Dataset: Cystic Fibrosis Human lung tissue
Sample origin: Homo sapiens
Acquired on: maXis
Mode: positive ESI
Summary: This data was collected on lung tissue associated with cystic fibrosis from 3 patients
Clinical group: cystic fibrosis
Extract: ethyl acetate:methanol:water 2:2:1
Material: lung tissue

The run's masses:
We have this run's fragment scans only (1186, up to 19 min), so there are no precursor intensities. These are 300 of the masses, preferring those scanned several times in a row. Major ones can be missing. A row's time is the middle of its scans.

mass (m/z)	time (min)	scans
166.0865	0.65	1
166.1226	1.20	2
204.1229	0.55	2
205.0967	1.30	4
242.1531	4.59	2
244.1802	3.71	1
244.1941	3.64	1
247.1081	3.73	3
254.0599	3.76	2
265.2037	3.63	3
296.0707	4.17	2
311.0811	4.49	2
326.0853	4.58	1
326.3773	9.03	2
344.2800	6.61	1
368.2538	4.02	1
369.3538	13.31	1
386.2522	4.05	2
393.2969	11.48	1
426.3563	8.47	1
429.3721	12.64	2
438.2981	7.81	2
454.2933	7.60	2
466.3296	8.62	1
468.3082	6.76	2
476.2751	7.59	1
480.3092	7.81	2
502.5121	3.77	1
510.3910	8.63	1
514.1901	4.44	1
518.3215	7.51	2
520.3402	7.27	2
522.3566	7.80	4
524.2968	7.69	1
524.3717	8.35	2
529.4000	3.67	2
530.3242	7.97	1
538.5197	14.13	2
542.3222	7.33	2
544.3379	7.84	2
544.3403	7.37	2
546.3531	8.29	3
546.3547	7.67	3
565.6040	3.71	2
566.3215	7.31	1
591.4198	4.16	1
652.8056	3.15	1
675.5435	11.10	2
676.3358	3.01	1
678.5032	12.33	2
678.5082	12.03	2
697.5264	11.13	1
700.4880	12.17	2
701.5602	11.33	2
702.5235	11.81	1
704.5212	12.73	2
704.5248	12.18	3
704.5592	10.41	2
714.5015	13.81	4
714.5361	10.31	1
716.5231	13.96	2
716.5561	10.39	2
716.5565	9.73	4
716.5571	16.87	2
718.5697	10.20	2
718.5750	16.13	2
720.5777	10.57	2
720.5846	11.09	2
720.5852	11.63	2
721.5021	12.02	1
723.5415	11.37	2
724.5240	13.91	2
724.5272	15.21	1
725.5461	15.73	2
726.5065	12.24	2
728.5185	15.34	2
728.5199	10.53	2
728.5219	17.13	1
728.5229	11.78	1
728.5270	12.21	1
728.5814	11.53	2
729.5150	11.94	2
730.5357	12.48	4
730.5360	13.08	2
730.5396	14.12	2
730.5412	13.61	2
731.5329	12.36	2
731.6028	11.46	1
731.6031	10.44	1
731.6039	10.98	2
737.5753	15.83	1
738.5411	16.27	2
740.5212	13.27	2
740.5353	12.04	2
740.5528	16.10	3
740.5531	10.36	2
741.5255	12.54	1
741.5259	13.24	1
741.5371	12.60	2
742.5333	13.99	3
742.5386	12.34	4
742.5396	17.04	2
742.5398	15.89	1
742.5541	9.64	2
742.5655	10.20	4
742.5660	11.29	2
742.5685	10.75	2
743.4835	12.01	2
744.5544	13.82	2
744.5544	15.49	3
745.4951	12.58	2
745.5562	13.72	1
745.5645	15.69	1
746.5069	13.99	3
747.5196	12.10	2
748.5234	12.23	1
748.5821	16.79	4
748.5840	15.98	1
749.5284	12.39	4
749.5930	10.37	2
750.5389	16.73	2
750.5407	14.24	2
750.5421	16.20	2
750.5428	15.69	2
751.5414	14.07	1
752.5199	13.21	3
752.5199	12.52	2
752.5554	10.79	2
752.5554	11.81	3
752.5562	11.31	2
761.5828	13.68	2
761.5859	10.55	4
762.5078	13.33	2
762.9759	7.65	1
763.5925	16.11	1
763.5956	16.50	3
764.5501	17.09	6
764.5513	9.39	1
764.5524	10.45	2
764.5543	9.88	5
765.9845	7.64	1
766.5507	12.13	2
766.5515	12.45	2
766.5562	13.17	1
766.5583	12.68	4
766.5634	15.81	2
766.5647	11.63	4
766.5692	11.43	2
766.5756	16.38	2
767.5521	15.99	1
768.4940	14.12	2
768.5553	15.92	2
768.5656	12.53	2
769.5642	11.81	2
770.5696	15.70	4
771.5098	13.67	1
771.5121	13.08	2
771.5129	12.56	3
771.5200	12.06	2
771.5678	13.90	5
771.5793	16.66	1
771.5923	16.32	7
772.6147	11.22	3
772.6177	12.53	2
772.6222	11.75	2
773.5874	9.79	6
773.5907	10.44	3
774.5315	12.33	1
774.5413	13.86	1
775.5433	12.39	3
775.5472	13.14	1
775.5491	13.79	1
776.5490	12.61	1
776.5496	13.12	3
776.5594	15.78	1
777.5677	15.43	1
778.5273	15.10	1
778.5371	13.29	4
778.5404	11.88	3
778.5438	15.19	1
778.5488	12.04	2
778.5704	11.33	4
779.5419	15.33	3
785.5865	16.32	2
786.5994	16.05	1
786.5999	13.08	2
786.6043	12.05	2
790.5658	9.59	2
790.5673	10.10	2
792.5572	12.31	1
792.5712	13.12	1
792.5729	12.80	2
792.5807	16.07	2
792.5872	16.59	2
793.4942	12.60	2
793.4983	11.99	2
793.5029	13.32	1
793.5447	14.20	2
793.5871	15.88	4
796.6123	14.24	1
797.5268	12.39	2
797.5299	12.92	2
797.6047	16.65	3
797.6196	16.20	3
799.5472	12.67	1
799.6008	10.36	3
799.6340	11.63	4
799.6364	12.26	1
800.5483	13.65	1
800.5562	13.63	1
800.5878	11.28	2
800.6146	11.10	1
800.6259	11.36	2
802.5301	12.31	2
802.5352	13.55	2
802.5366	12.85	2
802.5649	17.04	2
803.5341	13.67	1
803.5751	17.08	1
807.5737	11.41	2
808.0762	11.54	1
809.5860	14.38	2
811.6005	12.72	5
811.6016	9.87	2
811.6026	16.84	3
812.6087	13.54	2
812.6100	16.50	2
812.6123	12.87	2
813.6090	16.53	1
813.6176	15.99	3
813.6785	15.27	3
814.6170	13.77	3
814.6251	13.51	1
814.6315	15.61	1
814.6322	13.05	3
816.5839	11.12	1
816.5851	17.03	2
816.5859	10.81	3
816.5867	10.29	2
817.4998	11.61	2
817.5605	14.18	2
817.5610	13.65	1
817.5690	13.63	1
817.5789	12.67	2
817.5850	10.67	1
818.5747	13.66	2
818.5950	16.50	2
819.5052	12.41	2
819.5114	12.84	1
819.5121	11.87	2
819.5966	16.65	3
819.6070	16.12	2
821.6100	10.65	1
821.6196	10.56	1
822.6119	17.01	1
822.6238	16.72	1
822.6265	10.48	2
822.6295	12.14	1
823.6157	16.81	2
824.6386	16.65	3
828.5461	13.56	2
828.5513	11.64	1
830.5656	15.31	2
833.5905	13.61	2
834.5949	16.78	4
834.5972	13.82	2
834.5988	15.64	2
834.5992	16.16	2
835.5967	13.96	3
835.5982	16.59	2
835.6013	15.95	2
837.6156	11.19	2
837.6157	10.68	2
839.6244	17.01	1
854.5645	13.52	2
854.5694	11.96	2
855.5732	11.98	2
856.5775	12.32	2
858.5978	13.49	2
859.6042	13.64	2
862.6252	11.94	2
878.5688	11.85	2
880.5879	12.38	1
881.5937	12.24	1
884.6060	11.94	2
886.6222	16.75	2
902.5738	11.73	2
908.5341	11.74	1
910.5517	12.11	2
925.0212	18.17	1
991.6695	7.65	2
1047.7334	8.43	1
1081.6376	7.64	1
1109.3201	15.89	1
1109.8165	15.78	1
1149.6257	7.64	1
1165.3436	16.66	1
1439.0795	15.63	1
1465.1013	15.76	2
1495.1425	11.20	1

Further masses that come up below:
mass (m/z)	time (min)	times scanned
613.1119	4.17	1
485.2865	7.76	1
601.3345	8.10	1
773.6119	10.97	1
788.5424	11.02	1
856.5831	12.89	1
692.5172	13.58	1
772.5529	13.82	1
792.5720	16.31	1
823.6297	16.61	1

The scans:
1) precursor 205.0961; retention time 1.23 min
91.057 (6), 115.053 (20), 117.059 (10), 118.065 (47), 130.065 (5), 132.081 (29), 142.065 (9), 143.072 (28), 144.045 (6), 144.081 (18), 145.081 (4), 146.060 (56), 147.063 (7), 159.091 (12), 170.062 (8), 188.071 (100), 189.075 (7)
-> Neutral formula C11H12N2O2 ([M+H]+); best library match Tryptophan, SMILES NC(Cc1c[nH]c2ccccc12)C(=O)O.
Fragment ions:
m/z 115.053 C9H7+ (loss of C2H6N2O2)
m/z 118.065 C8H8N+ (loss of C3H5NO2)
m/z 130.065 C9H8N+ indolylmethyl (quinolinium)
m/z 132.081 C9H10N+ (loss of C2H3NO2)
m/z 142.065 C10H8N+ (loss of CH5NO2)
m/z 144.081 C10H10N+ (loss of CH3NO2)
m/z 146.060 C9H8NO+ (loss of C2H5NO)
m/z 159.091 C10H11N2+ tryptophan immonium
m/z 188.071 C11H10NO2+ (loss of NH3)

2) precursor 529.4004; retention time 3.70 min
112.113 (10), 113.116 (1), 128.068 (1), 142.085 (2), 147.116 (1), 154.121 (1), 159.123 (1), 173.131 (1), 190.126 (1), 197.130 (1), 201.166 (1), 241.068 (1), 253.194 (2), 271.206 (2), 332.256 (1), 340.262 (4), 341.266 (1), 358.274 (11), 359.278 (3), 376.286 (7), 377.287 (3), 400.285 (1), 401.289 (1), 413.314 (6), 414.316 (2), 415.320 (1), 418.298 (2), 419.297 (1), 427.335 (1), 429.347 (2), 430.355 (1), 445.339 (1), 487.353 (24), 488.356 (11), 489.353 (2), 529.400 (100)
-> C32H53N2O4, seen as [M]+; assigned to Rocuronium, C=CC[N+]1(C2CC3C4CCC5CC(O)C(N6CCOCC6)CC5(C)C4CCC3(C)C2OC(C)=O)CCCC1. Confidence 0.93.
Chance of each structure for C32H53N2O4 [M]+:
Rocuronium, C=CC[N+]1(C2CC3C4CCC5CC(O)C(N6CCOCC6)CC5(C)C4CCC3(C)C2OC(C)=O)CCCC1 (0.93)
something else (0.07)
Fragment ions:
m/z 112.113 C7H14N+
m/z 142.085 C7H12NO2+
m/z 253.194 C19H25+
m/z 271.206 C19H27O+
m/z 340.262 C23H34NO+
m/z 358.274 C23H36NO2+
m/z 376.286 C23H38NO3+
m/z 400.285 C25H38NO3+
m/z 413.314 C26H41N2O2+
m/z 418.298 C25H40NO4+
m/z 427.335 C27H43N2O2+
m/z 429.347 C27H45N2O2+
m/z 487.353 C29H47N2O4+ (loss of C3H6)
m/z 529.400 C32H53N2O4+ precursor

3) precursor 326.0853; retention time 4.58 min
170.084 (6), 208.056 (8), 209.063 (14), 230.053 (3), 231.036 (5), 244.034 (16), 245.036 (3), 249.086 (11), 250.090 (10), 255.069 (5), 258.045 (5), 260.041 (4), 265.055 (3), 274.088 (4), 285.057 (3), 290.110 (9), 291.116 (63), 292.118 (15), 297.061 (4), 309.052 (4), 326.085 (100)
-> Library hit: Midazolam; C18H13ClFN3; [M+H]+; Cc1ncc2n1-c1ccc(Cl)cc1C(c1ccccc1F)=NC2.
Fragment ions:
m/z 208.056 C14H7FN+
m/z 244.034 C14H8ClFN+ (loss of C4H6N2)
m/z 255.069 C15H12ClN2+ (loss of C3H2FN)
m/z 260.041 C13H8ClFN3+ (loss of C5H6)
m/z 265.055 C16H10ClN2+ (loss of C2H4FN)
m/z 285.057 C16H11ClFN2+ (loss of C2H3N)
m/z 290.110 C18H13FN3+ (loss of HCl)
m/z 297.061 C17H11ClFN2+ (loss of CH3N)
m/z 326.085 C18H14ClFN3+ precursor

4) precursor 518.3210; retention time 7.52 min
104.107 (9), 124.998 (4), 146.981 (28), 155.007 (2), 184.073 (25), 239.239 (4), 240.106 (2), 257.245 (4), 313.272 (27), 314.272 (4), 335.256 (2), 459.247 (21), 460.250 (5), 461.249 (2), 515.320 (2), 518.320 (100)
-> Likely the lipid LPC 16:0 (C24H50NO7P, [M+Na]+). Confidence 0.70.
Fragment ions:
m/z 104.107 C5H14NO+
m/z 239.239 C16H31O+
m/z 313.272 C19H37O3+
m/z 314.272 C18H36NO3+
m/z 459.247 C21H41NaO7P+ (loss of C3H9N)
m/z 518.320 C24H50NNaO7P+ precursor

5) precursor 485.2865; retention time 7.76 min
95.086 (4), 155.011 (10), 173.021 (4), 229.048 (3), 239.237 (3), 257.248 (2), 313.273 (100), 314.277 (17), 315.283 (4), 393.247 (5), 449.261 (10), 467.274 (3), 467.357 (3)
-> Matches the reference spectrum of LPG 16:0: C22H45O9P, ion [M+H]+. Compound class: lysophosphatidylglycerol.
Fragment ions:
m/z 155.011 C3H8O5P+
m/z 173.021 C3H10O6P+
m/z 239.237 C16H31O+
m/z 257.248 C16H33O2+
m/z 313.273 C19H37O3+

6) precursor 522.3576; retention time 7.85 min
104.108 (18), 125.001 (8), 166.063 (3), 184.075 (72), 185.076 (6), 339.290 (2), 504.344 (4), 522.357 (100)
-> Fragments are those of a lysophosphatidylcholine. Mass fits LPC 18:1, C26H52NO7P, as [M+H]+.
Fragment ions:
m/z 104.108 C5H14NO+
m/z 166.063 C5H13NO3P+
m/z 504.344 C26H51NO6P+ (loss of H2O)
m/z 522.357 C26H53NO7P+ precursor

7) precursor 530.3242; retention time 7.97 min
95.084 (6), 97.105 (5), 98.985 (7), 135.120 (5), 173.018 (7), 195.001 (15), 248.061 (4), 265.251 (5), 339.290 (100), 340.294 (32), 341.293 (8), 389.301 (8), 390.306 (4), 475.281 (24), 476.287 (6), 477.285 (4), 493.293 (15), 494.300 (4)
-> Tentatively the lipid LPE 22:4 (C27H48NO7P, [M+H]+). Confidence 0.55.
Fragment ions:
m/z 98.985 H4O4P+
m/z 265.251 C18H33O+
m/z 339.290 C21H39O3+
m/z 475.281 C24H44O7P+ (loss of C3H5N)

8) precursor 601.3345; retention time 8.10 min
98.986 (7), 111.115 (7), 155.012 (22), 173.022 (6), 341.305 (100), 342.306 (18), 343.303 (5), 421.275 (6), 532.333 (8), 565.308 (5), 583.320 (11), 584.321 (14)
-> Likely the lipid LPI 18:0 (C27H53O12P, [M+H]+). Confidence 0.77.
Fragment ions:
m/z 111.115 C8H15+
m/z 341.305 C21H41O3+
m/z 343.303 C24H39O+
m/z 421.275 C21H42O6P+
m/z 583.320 C27H52O11P+ (loss of H2O)

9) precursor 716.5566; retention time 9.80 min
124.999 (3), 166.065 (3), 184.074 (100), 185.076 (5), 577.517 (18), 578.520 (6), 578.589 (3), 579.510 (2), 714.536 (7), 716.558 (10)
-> ether phosphatidylcholine; PC O-32:2; C40H78NO7P; [M+H]+.
Fragment ions:
m/z 577.517 C37H69O4+
m/z 716.558 C40H79NO7P+ precursor

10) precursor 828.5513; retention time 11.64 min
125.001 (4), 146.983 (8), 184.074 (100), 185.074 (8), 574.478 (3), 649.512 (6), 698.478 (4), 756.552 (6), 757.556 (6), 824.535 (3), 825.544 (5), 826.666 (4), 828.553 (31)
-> Likely the lipid PC 40:9 (C48H78NO8P, [M+H]+). Confidence 0.82.

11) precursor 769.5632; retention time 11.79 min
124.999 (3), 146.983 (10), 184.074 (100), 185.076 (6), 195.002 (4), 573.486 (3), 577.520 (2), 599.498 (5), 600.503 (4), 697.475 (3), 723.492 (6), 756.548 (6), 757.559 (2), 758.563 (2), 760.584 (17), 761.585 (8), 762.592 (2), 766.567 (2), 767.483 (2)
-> Likely the lipid SM 36:1;O2 (C41H83N2O6P, [M+K]+). Another ion of the same compound would help confirm this. Confidence 0.75.

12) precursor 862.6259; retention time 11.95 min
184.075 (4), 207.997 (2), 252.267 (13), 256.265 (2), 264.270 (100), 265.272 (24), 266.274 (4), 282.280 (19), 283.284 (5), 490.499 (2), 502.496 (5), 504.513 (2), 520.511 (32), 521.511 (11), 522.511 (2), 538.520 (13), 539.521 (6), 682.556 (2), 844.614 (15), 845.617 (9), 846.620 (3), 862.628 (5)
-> Hex2Cer 18:1;O2/16:0, C46H87NO13, [M+H]+ (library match).
Fragment ions:
m/z 252.267 C17H34N+
m/z 256.265 C16H34NO+
m/z 264.270 C18H34N+
m/z 282.280 C18H36NO+
m/z 490.499 C33H64NO+
m/z 502.496 C34H64NO+
m/z 504.513 C34H66NO+
m/z 520.511 C34H66NO2+
m/z 538.520 C34H68NO3+
m/z 844.614 C46H86NO12+ (loss of H2O)
m/z 862.628 C46H88NO13+ precursor

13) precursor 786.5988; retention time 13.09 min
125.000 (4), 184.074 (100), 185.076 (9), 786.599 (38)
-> phosphatidylcholine; PC 36:2; C44H84NO8P; [M+H]+.

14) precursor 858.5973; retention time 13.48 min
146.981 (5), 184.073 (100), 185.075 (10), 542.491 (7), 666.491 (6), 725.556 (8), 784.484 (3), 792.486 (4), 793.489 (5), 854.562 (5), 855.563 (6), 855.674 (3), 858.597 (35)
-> [M+H]+ of PC 42:8, C50H84NO8P. Confidence 0.96.
Fragment ions:
m/z 542.491 C36H64NO2+
m/z 858.597 C50H85NO8P+ precursor

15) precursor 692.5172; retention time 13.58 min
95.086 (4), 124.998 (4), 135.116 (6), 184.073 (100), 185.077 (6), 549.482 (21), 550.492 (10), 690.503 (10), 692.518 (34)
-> [M+H]+ of PC 29:0, C37H74NO8P. Confidence 0.99.
Fragment ions:
m/z 95.086 C7H11+
m/z 135.116 C10H15+
m/z 550.492 C31H69NO4P+
m/z 692.518 C37H75NO8P+ precursor

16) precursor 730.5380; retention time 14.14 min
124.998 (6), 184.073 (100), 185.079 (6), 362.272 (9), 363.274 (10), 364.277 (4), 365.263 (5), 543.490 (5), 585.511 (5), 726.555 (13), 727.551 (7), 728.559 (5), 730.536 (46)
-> Fragments are those of a phosphatidylcholine. Mass fits PC 32:2, C40H76NO8P, as [M+H]+.
Fragment ions:
m/z 362.272 C22H36NO3+
m/z 543.490 C33H68O3P+
m/z 730.536 C40H77NO8P+ precursor

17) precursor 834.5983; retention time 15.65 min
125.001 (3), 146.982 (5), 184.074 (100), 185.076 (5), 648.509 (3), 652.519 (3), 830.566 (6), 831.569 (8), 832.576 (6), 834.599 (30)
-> [M+H]+ of PC 40:6, C48H84NO8P. Confidence 0.95.

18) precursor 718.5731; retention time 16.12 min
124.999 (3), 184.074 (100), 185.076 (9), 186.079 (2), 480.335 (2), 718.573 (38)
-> Lipid: PC O-32:1 (C40H80NO7P, [M+H]+).

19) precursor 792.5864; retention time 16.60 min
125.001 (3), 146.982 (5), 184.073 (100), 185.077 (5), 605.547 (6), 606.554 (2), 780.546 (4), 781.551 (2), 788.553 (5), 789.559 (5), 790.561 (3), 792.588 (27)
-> Likely the lipid PC O-38:6 (C46H82NO7P, [M+H]+). Confidence 0.82.

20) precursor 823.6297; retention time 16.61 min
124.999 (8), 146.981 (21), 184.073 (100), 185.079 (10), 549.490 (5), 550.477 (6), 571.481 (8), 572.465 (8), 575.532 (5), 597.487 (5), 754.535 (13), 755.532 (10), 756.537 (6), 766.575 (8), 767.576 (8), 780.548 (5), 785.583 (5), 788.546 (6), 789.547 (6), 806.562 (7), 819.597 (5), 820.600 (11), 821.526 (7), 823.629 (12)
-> Tentatively the lipid SM 42:5;O3 (C47H87N2O7P, [M+H]+). Confidence 0.67.
Fragment ions:
m/z 766.575 C44H81NO7P+ (loss of C3H7N)
m/z 767.576 C43H80N2O7P+ (loss of C4H8)
m/z 823.629 C47H88N2O7P+ precursor

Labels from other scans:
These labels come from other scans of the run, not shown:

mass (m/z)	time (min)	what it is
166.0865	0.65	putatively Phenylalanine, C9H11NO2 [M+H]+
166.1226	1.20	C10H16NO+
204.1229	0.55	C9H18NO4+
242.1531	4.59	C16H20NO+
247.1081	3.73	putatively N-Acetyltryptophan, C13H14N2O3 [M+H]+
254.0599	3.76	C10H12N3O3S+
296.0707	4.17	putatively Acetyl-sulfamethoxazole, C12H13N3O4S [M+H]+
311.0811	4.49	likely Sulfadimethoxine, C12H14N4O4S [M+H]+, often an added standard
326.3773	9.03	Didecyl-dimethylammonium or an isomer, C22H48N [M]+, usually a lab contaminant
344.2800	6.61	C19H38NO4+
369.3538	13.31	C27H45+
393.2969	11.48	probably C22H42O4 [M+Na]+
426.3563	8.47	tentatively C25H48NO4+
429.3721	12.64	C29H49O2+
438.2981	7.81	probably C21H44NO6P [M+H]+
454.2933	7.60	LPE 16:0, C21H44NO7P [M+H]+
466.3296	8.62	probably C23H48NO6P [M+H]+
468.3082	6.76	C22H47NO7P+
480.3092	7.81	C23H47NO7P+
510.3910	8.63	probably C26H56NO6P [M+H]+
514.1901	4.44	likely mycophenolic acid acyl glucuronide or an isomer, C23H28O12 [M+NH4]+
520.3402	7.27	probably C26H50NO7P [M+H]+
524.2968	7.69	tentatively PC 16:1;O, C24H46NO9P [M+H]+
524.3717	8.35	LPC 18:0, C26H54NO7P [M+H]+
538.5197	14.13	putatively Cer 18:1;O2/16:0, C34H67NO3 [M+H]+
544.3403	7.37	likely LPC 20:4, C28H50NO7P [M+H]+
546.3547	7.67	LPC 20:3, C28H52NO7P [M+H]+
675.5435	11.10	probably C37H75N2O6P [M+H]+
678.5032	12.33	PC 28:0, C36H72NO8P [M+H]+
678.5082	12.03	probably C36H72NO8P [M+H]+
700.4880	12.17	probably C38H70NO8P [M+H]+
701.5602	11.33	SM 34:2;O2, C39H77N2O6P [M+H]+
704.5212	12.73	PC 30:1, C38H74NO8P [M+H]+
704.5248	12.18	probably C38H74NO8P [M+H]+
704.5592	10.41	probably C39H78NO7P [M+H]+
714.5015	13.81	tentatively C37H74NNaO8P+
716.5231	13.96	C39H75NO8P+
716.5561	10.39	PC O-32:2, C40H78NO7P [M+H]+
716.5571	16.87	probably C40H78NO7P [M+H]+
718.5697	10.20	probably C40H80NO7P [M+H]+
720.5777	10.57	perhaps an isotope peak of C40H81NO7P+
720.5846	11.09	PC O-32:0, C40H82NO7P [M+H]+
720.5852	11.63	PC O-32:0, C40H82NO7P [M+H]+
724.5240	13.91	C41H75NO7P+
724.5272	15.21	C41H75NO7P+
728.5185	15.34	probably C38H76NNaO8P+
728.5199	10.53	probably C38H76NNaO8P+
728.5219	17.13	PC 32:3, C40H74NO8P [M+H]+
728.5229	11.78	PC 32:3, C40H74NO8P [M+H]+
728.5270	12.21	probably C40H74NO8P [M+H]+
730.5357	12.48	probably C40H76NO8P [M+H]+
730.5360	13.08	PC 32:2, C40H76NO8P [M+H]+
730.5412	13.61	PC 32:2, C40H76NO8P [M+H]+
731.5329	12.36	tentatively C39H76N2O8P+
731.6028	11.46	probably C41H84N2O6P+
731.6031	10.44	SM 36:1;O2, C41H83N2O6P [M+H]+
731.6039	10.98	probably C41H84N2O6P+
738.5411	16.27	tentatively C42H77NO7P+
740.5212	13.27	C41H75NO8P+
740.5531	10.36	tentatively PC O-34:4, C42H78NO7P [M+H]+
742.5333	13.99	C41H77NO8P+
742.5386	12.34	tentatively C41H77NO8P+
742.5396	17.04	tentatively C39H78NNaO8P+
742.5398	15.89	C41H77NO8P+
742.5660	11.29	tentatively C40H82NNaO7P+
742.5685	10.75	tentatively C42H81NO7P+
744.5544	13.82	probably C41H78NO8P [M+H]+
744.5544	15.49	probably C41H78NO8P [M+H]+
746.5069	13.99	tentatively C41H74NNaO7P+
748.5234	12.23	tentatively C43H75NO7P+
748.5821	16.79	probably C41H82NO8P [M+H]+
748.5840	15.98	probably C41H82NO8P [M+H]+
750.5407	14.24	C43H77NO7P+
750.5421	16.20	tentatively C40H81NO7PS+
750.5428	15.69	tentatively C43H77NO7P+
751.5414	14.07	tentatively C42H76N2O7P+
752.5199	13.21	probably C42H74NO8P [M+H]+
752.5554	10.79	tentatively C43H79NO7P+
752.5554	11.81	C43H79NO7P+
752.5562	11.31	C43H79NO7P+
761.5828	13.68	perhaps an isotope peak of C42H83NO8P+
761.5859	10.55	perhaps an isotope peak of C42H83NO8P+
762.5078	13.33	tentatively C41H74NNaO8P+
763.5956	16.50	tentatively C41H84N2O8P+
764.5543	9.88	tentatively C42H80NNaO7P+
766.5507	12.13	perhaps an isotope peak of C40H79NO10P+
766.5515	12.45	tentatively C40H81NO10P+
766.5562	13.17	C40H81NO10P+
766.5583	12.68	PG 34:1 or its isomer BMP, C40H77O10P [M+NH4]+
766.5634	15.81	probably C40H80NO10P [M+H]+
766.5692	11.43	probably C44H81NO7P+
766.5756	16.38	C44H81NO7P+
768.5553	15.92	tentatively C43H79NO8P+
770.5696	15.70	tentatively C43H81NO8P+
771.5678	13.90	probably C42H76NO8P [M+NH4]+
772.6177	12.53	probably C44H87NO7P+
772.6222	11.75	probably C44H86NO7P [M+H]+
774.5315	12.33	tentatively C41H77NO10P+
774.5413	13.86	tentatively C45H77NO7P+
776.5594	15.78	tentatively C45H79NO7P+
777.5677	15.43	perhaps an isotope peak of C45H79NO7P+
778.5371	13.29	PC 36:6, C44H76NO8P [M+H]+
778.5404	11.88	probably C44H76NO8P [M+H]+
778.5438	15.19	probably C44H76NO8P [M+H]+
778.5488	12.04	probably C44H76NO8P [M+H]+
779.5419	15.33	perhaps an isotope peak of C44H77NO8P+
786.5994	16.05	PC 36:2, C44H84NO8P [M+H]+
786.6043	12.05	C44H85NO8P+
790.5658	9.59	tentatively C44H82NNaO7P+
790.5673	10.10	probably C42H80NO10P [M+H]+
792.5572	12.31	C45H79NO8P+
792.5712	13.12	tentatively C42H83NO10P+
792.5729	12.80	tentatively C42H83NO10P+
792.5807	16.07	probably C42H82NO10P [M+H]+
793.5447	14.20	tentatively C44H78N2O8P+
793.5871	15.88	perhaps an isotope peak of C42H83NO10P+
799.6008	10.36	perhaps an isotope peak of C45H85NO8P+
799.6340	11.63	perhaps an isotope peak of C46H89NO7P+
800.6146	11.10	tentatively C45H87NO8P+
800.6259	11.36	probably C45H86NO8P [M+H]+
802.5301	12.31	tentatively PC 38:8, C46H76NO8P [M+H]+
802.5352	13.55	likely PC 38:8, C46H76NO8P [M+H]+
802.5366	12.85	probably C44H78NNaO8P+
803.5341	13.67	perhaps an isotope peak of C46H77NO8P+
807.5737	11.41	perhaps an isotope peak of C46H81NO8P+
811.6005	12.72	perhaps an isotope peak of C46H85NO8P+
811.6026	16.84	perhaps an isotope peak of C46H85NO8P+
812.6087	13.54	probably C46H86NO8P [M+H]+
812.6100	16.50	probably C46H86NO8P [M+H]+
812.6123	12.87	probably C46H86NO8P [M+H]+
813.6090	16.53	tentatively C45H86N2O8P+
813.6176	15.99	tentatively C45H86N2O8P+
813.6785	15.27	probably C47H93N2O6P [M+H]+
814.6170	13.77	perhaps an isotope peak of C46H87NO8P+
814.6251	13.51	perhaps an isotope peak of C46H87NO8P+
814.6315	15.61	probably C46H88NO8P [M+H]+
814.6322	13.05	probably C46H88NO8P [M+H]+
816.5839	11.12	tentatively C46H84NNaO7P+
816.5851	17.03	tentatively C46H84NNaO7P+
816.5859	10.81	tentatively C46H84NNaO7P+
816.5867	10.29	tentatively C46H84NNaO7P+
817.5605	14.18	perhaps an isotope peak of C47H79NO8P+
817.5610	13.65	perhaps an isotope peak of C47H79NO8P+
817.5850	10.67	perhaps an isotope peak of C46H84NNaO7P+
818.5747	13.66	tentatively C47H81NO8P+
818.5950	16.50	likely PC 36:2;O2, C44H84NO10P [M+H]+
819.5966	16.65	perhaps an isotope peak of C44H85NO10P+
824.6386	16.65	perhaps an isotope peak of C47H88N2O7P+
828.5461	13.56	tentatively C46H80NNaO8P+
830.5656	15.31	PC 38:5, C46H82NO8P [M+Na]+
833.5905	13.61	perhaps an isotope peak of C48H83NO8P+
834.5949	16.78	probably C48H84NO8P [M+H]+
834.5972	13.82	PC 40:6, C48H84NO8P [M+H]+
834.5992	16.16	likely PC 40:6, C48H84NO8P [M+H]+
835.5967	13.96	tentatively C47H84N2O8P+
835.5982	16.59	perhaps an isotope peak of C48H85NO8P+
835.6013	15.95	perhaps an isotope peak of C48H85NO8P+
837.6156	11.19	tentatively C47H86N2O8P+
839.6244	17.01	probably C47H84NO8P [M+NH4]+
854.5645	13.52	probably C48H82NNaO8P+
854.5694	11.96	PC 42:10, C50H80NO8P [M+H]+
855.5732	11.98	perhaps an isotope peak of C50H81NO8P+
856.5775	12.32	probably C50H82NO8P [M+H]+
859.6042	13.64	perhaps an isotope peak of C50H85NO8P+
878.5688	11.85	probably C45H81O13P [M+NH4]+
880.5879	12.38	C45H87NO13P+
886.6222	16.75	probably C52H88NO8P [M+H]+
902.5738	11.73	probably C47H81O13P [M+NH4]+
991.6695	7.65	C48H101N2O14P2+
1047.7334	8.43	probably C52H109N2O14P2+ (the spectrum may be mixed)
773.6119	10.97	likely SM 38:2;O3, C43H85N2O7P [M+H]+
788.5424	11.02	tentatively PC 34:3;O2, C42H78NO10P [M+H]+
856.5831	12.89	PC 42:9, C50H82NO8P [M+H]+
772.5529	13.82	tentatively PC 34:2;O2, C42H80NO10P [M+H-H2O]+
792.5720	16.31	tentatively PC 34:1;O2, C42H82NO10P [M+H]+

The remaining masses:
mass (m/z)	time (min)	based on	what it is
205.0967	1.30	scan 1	putatively Tryptophan, C11H12N2O2 [M+H]+
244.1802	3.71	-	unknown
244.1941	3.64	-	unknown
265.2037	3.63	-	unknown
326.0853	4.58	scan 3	putatively Midazolam, C18H13ClFN3 [M+H]+
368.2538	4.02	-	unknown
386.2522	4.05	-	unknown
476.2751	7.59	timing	probably [M+Na]+ of the molecule that gives 454.2933 (LPE 16:0)
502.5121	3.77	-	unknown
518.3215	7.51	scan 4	likely LPC 16:0, C24H50NO7P [M+Na]+
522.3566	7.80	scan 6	LPC 18:1, C26H52NO7P [M+H]+
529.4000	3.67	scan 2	Rocuronium, C32H53N2O4 [M]+
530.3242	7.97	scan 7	tentatively LPE 22:4, C27H48NO7P [M+H]+
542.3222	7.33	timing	probably [M+Na]+ of the molecule that gives 520.3402 (C26H50NO7P)
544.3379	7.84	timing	probably [M+Na]+ of the molecule that gives 522.3566 (LPC 18:1)
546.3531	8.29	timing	probably [M+Na]+ of the molecule that gives 524.3717 (LPC 18:0)
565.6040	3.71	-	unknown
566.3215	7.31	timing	probably [M+Na]+ of the molecule that gives 544.3403 (likely LPC 20:4)
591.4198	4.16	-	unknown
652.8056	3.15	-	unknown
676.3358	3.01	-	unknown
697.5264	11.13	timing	probably [M+Na]+ of the molecule that gives 675.5435 (C37H75N2O6P)
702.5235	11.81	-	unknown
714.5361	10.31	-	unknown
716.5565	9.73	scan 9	PC O-32:2, C40H78NO7P [M+H]+
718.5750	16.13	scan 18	PC O-32:1, C40H80NO7P [M+H]+
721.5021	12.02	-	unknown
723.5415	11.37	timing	probably [M+Na]+ of the molecule that gives 701.5602 (SM 34:2;O2)
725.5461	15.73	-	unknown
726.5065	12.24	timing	probably [M+Na]+ of the molecule that gives 704.5248 (C38H74NO8P)
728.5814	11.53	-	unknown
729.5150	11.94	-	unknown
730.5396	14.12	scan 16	PC 32:2, C40H76NO8P [M+H]+
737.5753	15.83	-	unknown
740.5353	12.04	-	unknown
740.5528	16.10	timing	probably [M+Na]+ of the molecule that gives 718.5750 (PC O-32:1)
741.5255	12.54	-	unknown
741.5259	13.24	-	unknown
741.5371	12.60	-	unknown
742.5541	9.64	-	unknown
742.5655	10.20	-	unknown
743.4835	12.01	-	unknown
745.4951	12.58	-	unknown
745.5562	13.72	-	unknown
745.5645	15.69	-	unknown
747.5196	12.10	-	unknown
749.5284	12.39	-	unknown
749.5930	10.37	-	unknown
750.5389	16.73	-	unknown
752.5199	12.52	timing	probably [M+Na]+ of the molecule that gives 730.5357 (C40H76NO8P)
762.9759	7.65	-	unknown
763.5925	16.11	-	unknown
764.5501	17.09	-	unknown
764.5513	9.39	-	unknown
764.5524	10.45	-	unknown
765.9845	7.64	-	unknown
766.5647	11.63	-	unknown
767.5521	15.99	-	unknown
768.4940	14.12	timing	probably [M+K]+ of the molecule that gives 730.5396 (PC 32:2)
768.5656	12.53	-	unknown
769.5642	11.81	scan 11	likely SM 36:1;O2, C41H83N2O6P [M+K]+
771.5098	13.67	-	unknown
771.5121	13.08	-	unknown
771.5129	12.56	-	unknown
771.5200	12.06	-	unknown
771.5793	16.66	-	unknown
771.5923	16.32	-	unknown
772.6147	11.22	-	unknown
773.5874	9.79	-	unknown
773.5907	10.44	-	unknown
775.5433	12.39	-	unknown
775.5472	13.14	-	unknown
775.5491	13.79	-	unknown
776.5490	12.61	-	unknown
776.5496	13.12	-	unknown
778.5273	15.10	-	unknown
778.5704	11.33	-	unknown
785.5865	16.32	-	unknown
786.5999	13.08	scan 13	PC 36:2, C44H84NO8P [M+H]+
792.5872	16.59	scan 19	likely PC O-38:6, C46H82NO7P [M+H]+
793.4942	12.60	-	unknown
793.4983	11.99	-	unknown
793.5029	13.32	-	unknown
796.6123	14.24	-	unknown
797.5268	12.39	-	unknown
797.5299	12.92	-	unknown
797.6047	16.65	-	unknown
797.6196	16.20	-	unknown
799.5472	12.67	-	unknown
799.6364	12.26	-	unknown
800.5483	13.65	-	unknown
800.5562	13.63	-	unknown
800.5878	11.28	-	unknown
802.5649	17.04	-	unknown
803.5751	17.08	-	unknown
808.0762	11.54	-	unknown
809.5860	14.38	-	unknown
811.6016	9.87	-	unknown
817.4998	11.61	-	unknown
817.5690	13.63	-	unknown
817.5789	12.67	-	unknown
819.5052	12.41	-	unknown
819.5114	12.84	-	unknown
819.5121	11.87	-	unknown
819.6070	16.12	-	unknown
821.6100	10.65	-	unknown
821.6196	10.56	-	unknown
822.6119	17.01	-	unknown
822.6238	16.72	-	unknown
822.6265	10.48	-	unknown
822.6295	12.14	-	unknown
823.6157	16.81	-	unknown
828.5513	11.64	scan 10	likely PC 40:9, C48H78NO8P [M+H]+
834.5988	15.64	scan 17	PC 40:6, C48H84NO8P [M+H]+
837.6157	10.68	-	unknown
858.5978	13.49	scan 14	PC 42:8, C50H84NO8P [M+H]+
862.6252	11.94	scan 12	putatively Hex2Cer 18:1;O2/16:0, C46H87NO13 [M+H]+
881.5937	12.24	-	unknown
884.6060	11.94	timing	probably [M+Na]+ of the molecule that gives 862.6252 (putatively Hex2Cer 18:1;O2/16:0)
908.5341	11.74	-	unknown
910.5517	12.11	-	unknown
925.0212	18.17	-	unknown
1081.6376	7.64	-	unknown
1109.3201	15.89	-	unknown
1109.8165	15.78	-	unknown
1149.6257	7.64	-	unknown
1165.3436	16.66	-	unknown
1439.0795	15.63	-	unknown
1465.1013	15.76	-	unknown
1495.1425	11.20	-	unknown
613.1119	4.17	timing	probably [2M+Na]+ of the molecule that gives 296.0707 (putatively Acetyl-sulfamethoxazole)
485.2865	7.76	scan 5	putatively LPG 16:0, C22H45O9P [M+H]+
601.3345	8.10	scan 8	likely LPI 18:0, C27H53O12P [M+H]+
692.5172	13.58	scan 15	PC 29:0, C37H74NO8P [M+H]+
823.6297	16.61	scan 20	tentatively SM 42:5;O3, C47H87N2O7P [M+H]+

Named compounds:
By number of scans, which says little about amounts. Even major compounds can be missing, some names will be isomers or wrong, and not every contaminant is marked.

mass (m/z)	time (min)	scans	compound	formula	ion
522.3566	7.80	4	LPC 18:1	C26H52NO7P	[M+H]+
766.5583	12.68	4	PG 34:1 or its isomer BMP	C40H77O10P	[M+NH4]+
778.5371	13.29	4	PC 36:6	C44H76NO8P	[M+H]+
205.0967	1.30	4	putatively Tryptophan	C11H12N2O2	[M+H]+
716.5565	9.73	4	PC O-32:2	C40H78NO7P	[M+H]+
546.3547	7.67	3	LPC 20:3	C28H52NO7P	[M+H]+
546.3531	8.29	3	LPC 18:0	C26H54NO7P	probably [M+Na]+
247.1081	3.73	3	putatively N-Acetyltryptophan	C13H14N2O3	[M+H]+
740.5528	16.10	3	PC O-32:1	C40H80NO7P	probably [M+Na]+
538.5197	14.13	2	putatively Cer 18:1;O2/16:0	C34H67NO3	[M+H]+
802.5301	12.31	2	tentatively PC 38:8	C46H76NO8P	[M+H]+
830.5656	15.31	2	PC 38:5	C46H82NO8P	[M+Na]+
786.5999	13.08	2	PC 36:2	C44H84NO8P	[M+H]+
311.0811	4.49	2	likely Sulfadimethoxine, often an added standard	C12H14N4O4S	[M+H]+
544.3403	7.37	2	likely LPC 20:4	C28H50NO7P	[M+H]+
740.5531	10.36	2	tentatively PC O-34:4	C42H78NO7P	[M+H]+
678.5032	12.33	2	PC 28:0	C36H72NO8P	[M+H]+
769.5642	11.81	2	likely SM 36:1;O2	C41H83N2O6P	[M+K]+
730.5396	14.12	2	PC 32:2	C40H76NO8P	[M+H]+
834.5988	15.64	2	PC 40:6	C48H84NO8P	[M+H]+
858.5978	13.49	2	PC 42:8	C50H84NO8P	[M+H]+
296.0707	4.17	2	putatively Acetyl-sulfamethoxazole	C12H13N3O4S	[M+H]+
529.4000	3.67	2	Rocuronium	C32H53N2O4	[M]+
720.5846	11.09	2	PC O-32:0	C40H82NO7P	[M+H]+
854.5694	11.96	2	PC 42:10	C50H80NO8P	[M+H]+
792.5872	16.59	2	likely PC O-38:6	C46H82NO7P	[M+H]+
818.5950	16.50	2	likely PC 36:2;O2	C44H84NO10P	[M+H]+
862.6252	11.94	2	putatively Hex2Cer 18:1;O2/16:0	C46H87NO13	[M+H]+
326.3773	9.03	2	Didecyl-dimethylammonium or an isomer, usually a lab contaminant	C22H48N	[M]+
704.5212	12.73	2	PC 30:1	C38H74NO8P	[M+H]+
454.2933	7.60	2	LPE 16:0	C21H44NO7P	[M+H]+
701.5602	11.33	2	SM 34:2;O2	C39H77N2O6P	[M+H]+
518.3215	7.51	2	likely LPC 16:0	C24H50NO7P	[M+Na]+
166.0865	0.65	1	putatively Phenylalanine	C9H11NO2	[M+H]+
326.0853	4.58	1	putatively Midazolam	C18H13ClFN3	[M+H]+
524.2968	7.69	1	tentatively PC 16:1;O	C24H46NO9P	[M+H]+
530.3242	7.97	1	tentatively LPE 22:4	C27H48NO7P	[M+H]+
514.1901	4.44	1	likely mycophenolic acid acyl glucuronide or an isomer	C23H28O12	[M+NH4]+
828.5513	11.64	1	likely PC 40:9	C48H78NO8P	[M+H]+
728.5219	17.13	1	PC 32:3	C40H74NO8P	[M+H]+
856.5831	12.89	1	PC 42:9	C50H82NO8P	[M+H]+
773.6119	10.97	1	likely SM 38:2;O3	C43H85N2O7P	[M+H]+
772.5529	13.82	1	tentatively PC 34:2;O2	C42H80NO10P	[M+H-H2O]+
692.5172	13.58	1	PC 29:0	C37H74NO8P	[M+H]+
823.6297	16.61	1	tentatively SM 42:5;O3	C47H87N2O7P	[M+H]+
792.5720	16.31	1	tentatively PC 34:1;O2	C42H82NO10P	[M+H]+
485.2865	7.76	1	putatively LPG 16:0	C22H45O9P	[M+H]+
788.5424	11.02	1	tentatively PC 34:3;O2	C42H78NO10P	[M+H]+
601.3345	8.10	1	likely LPI 18:0	C27H53O12P	[M+H]+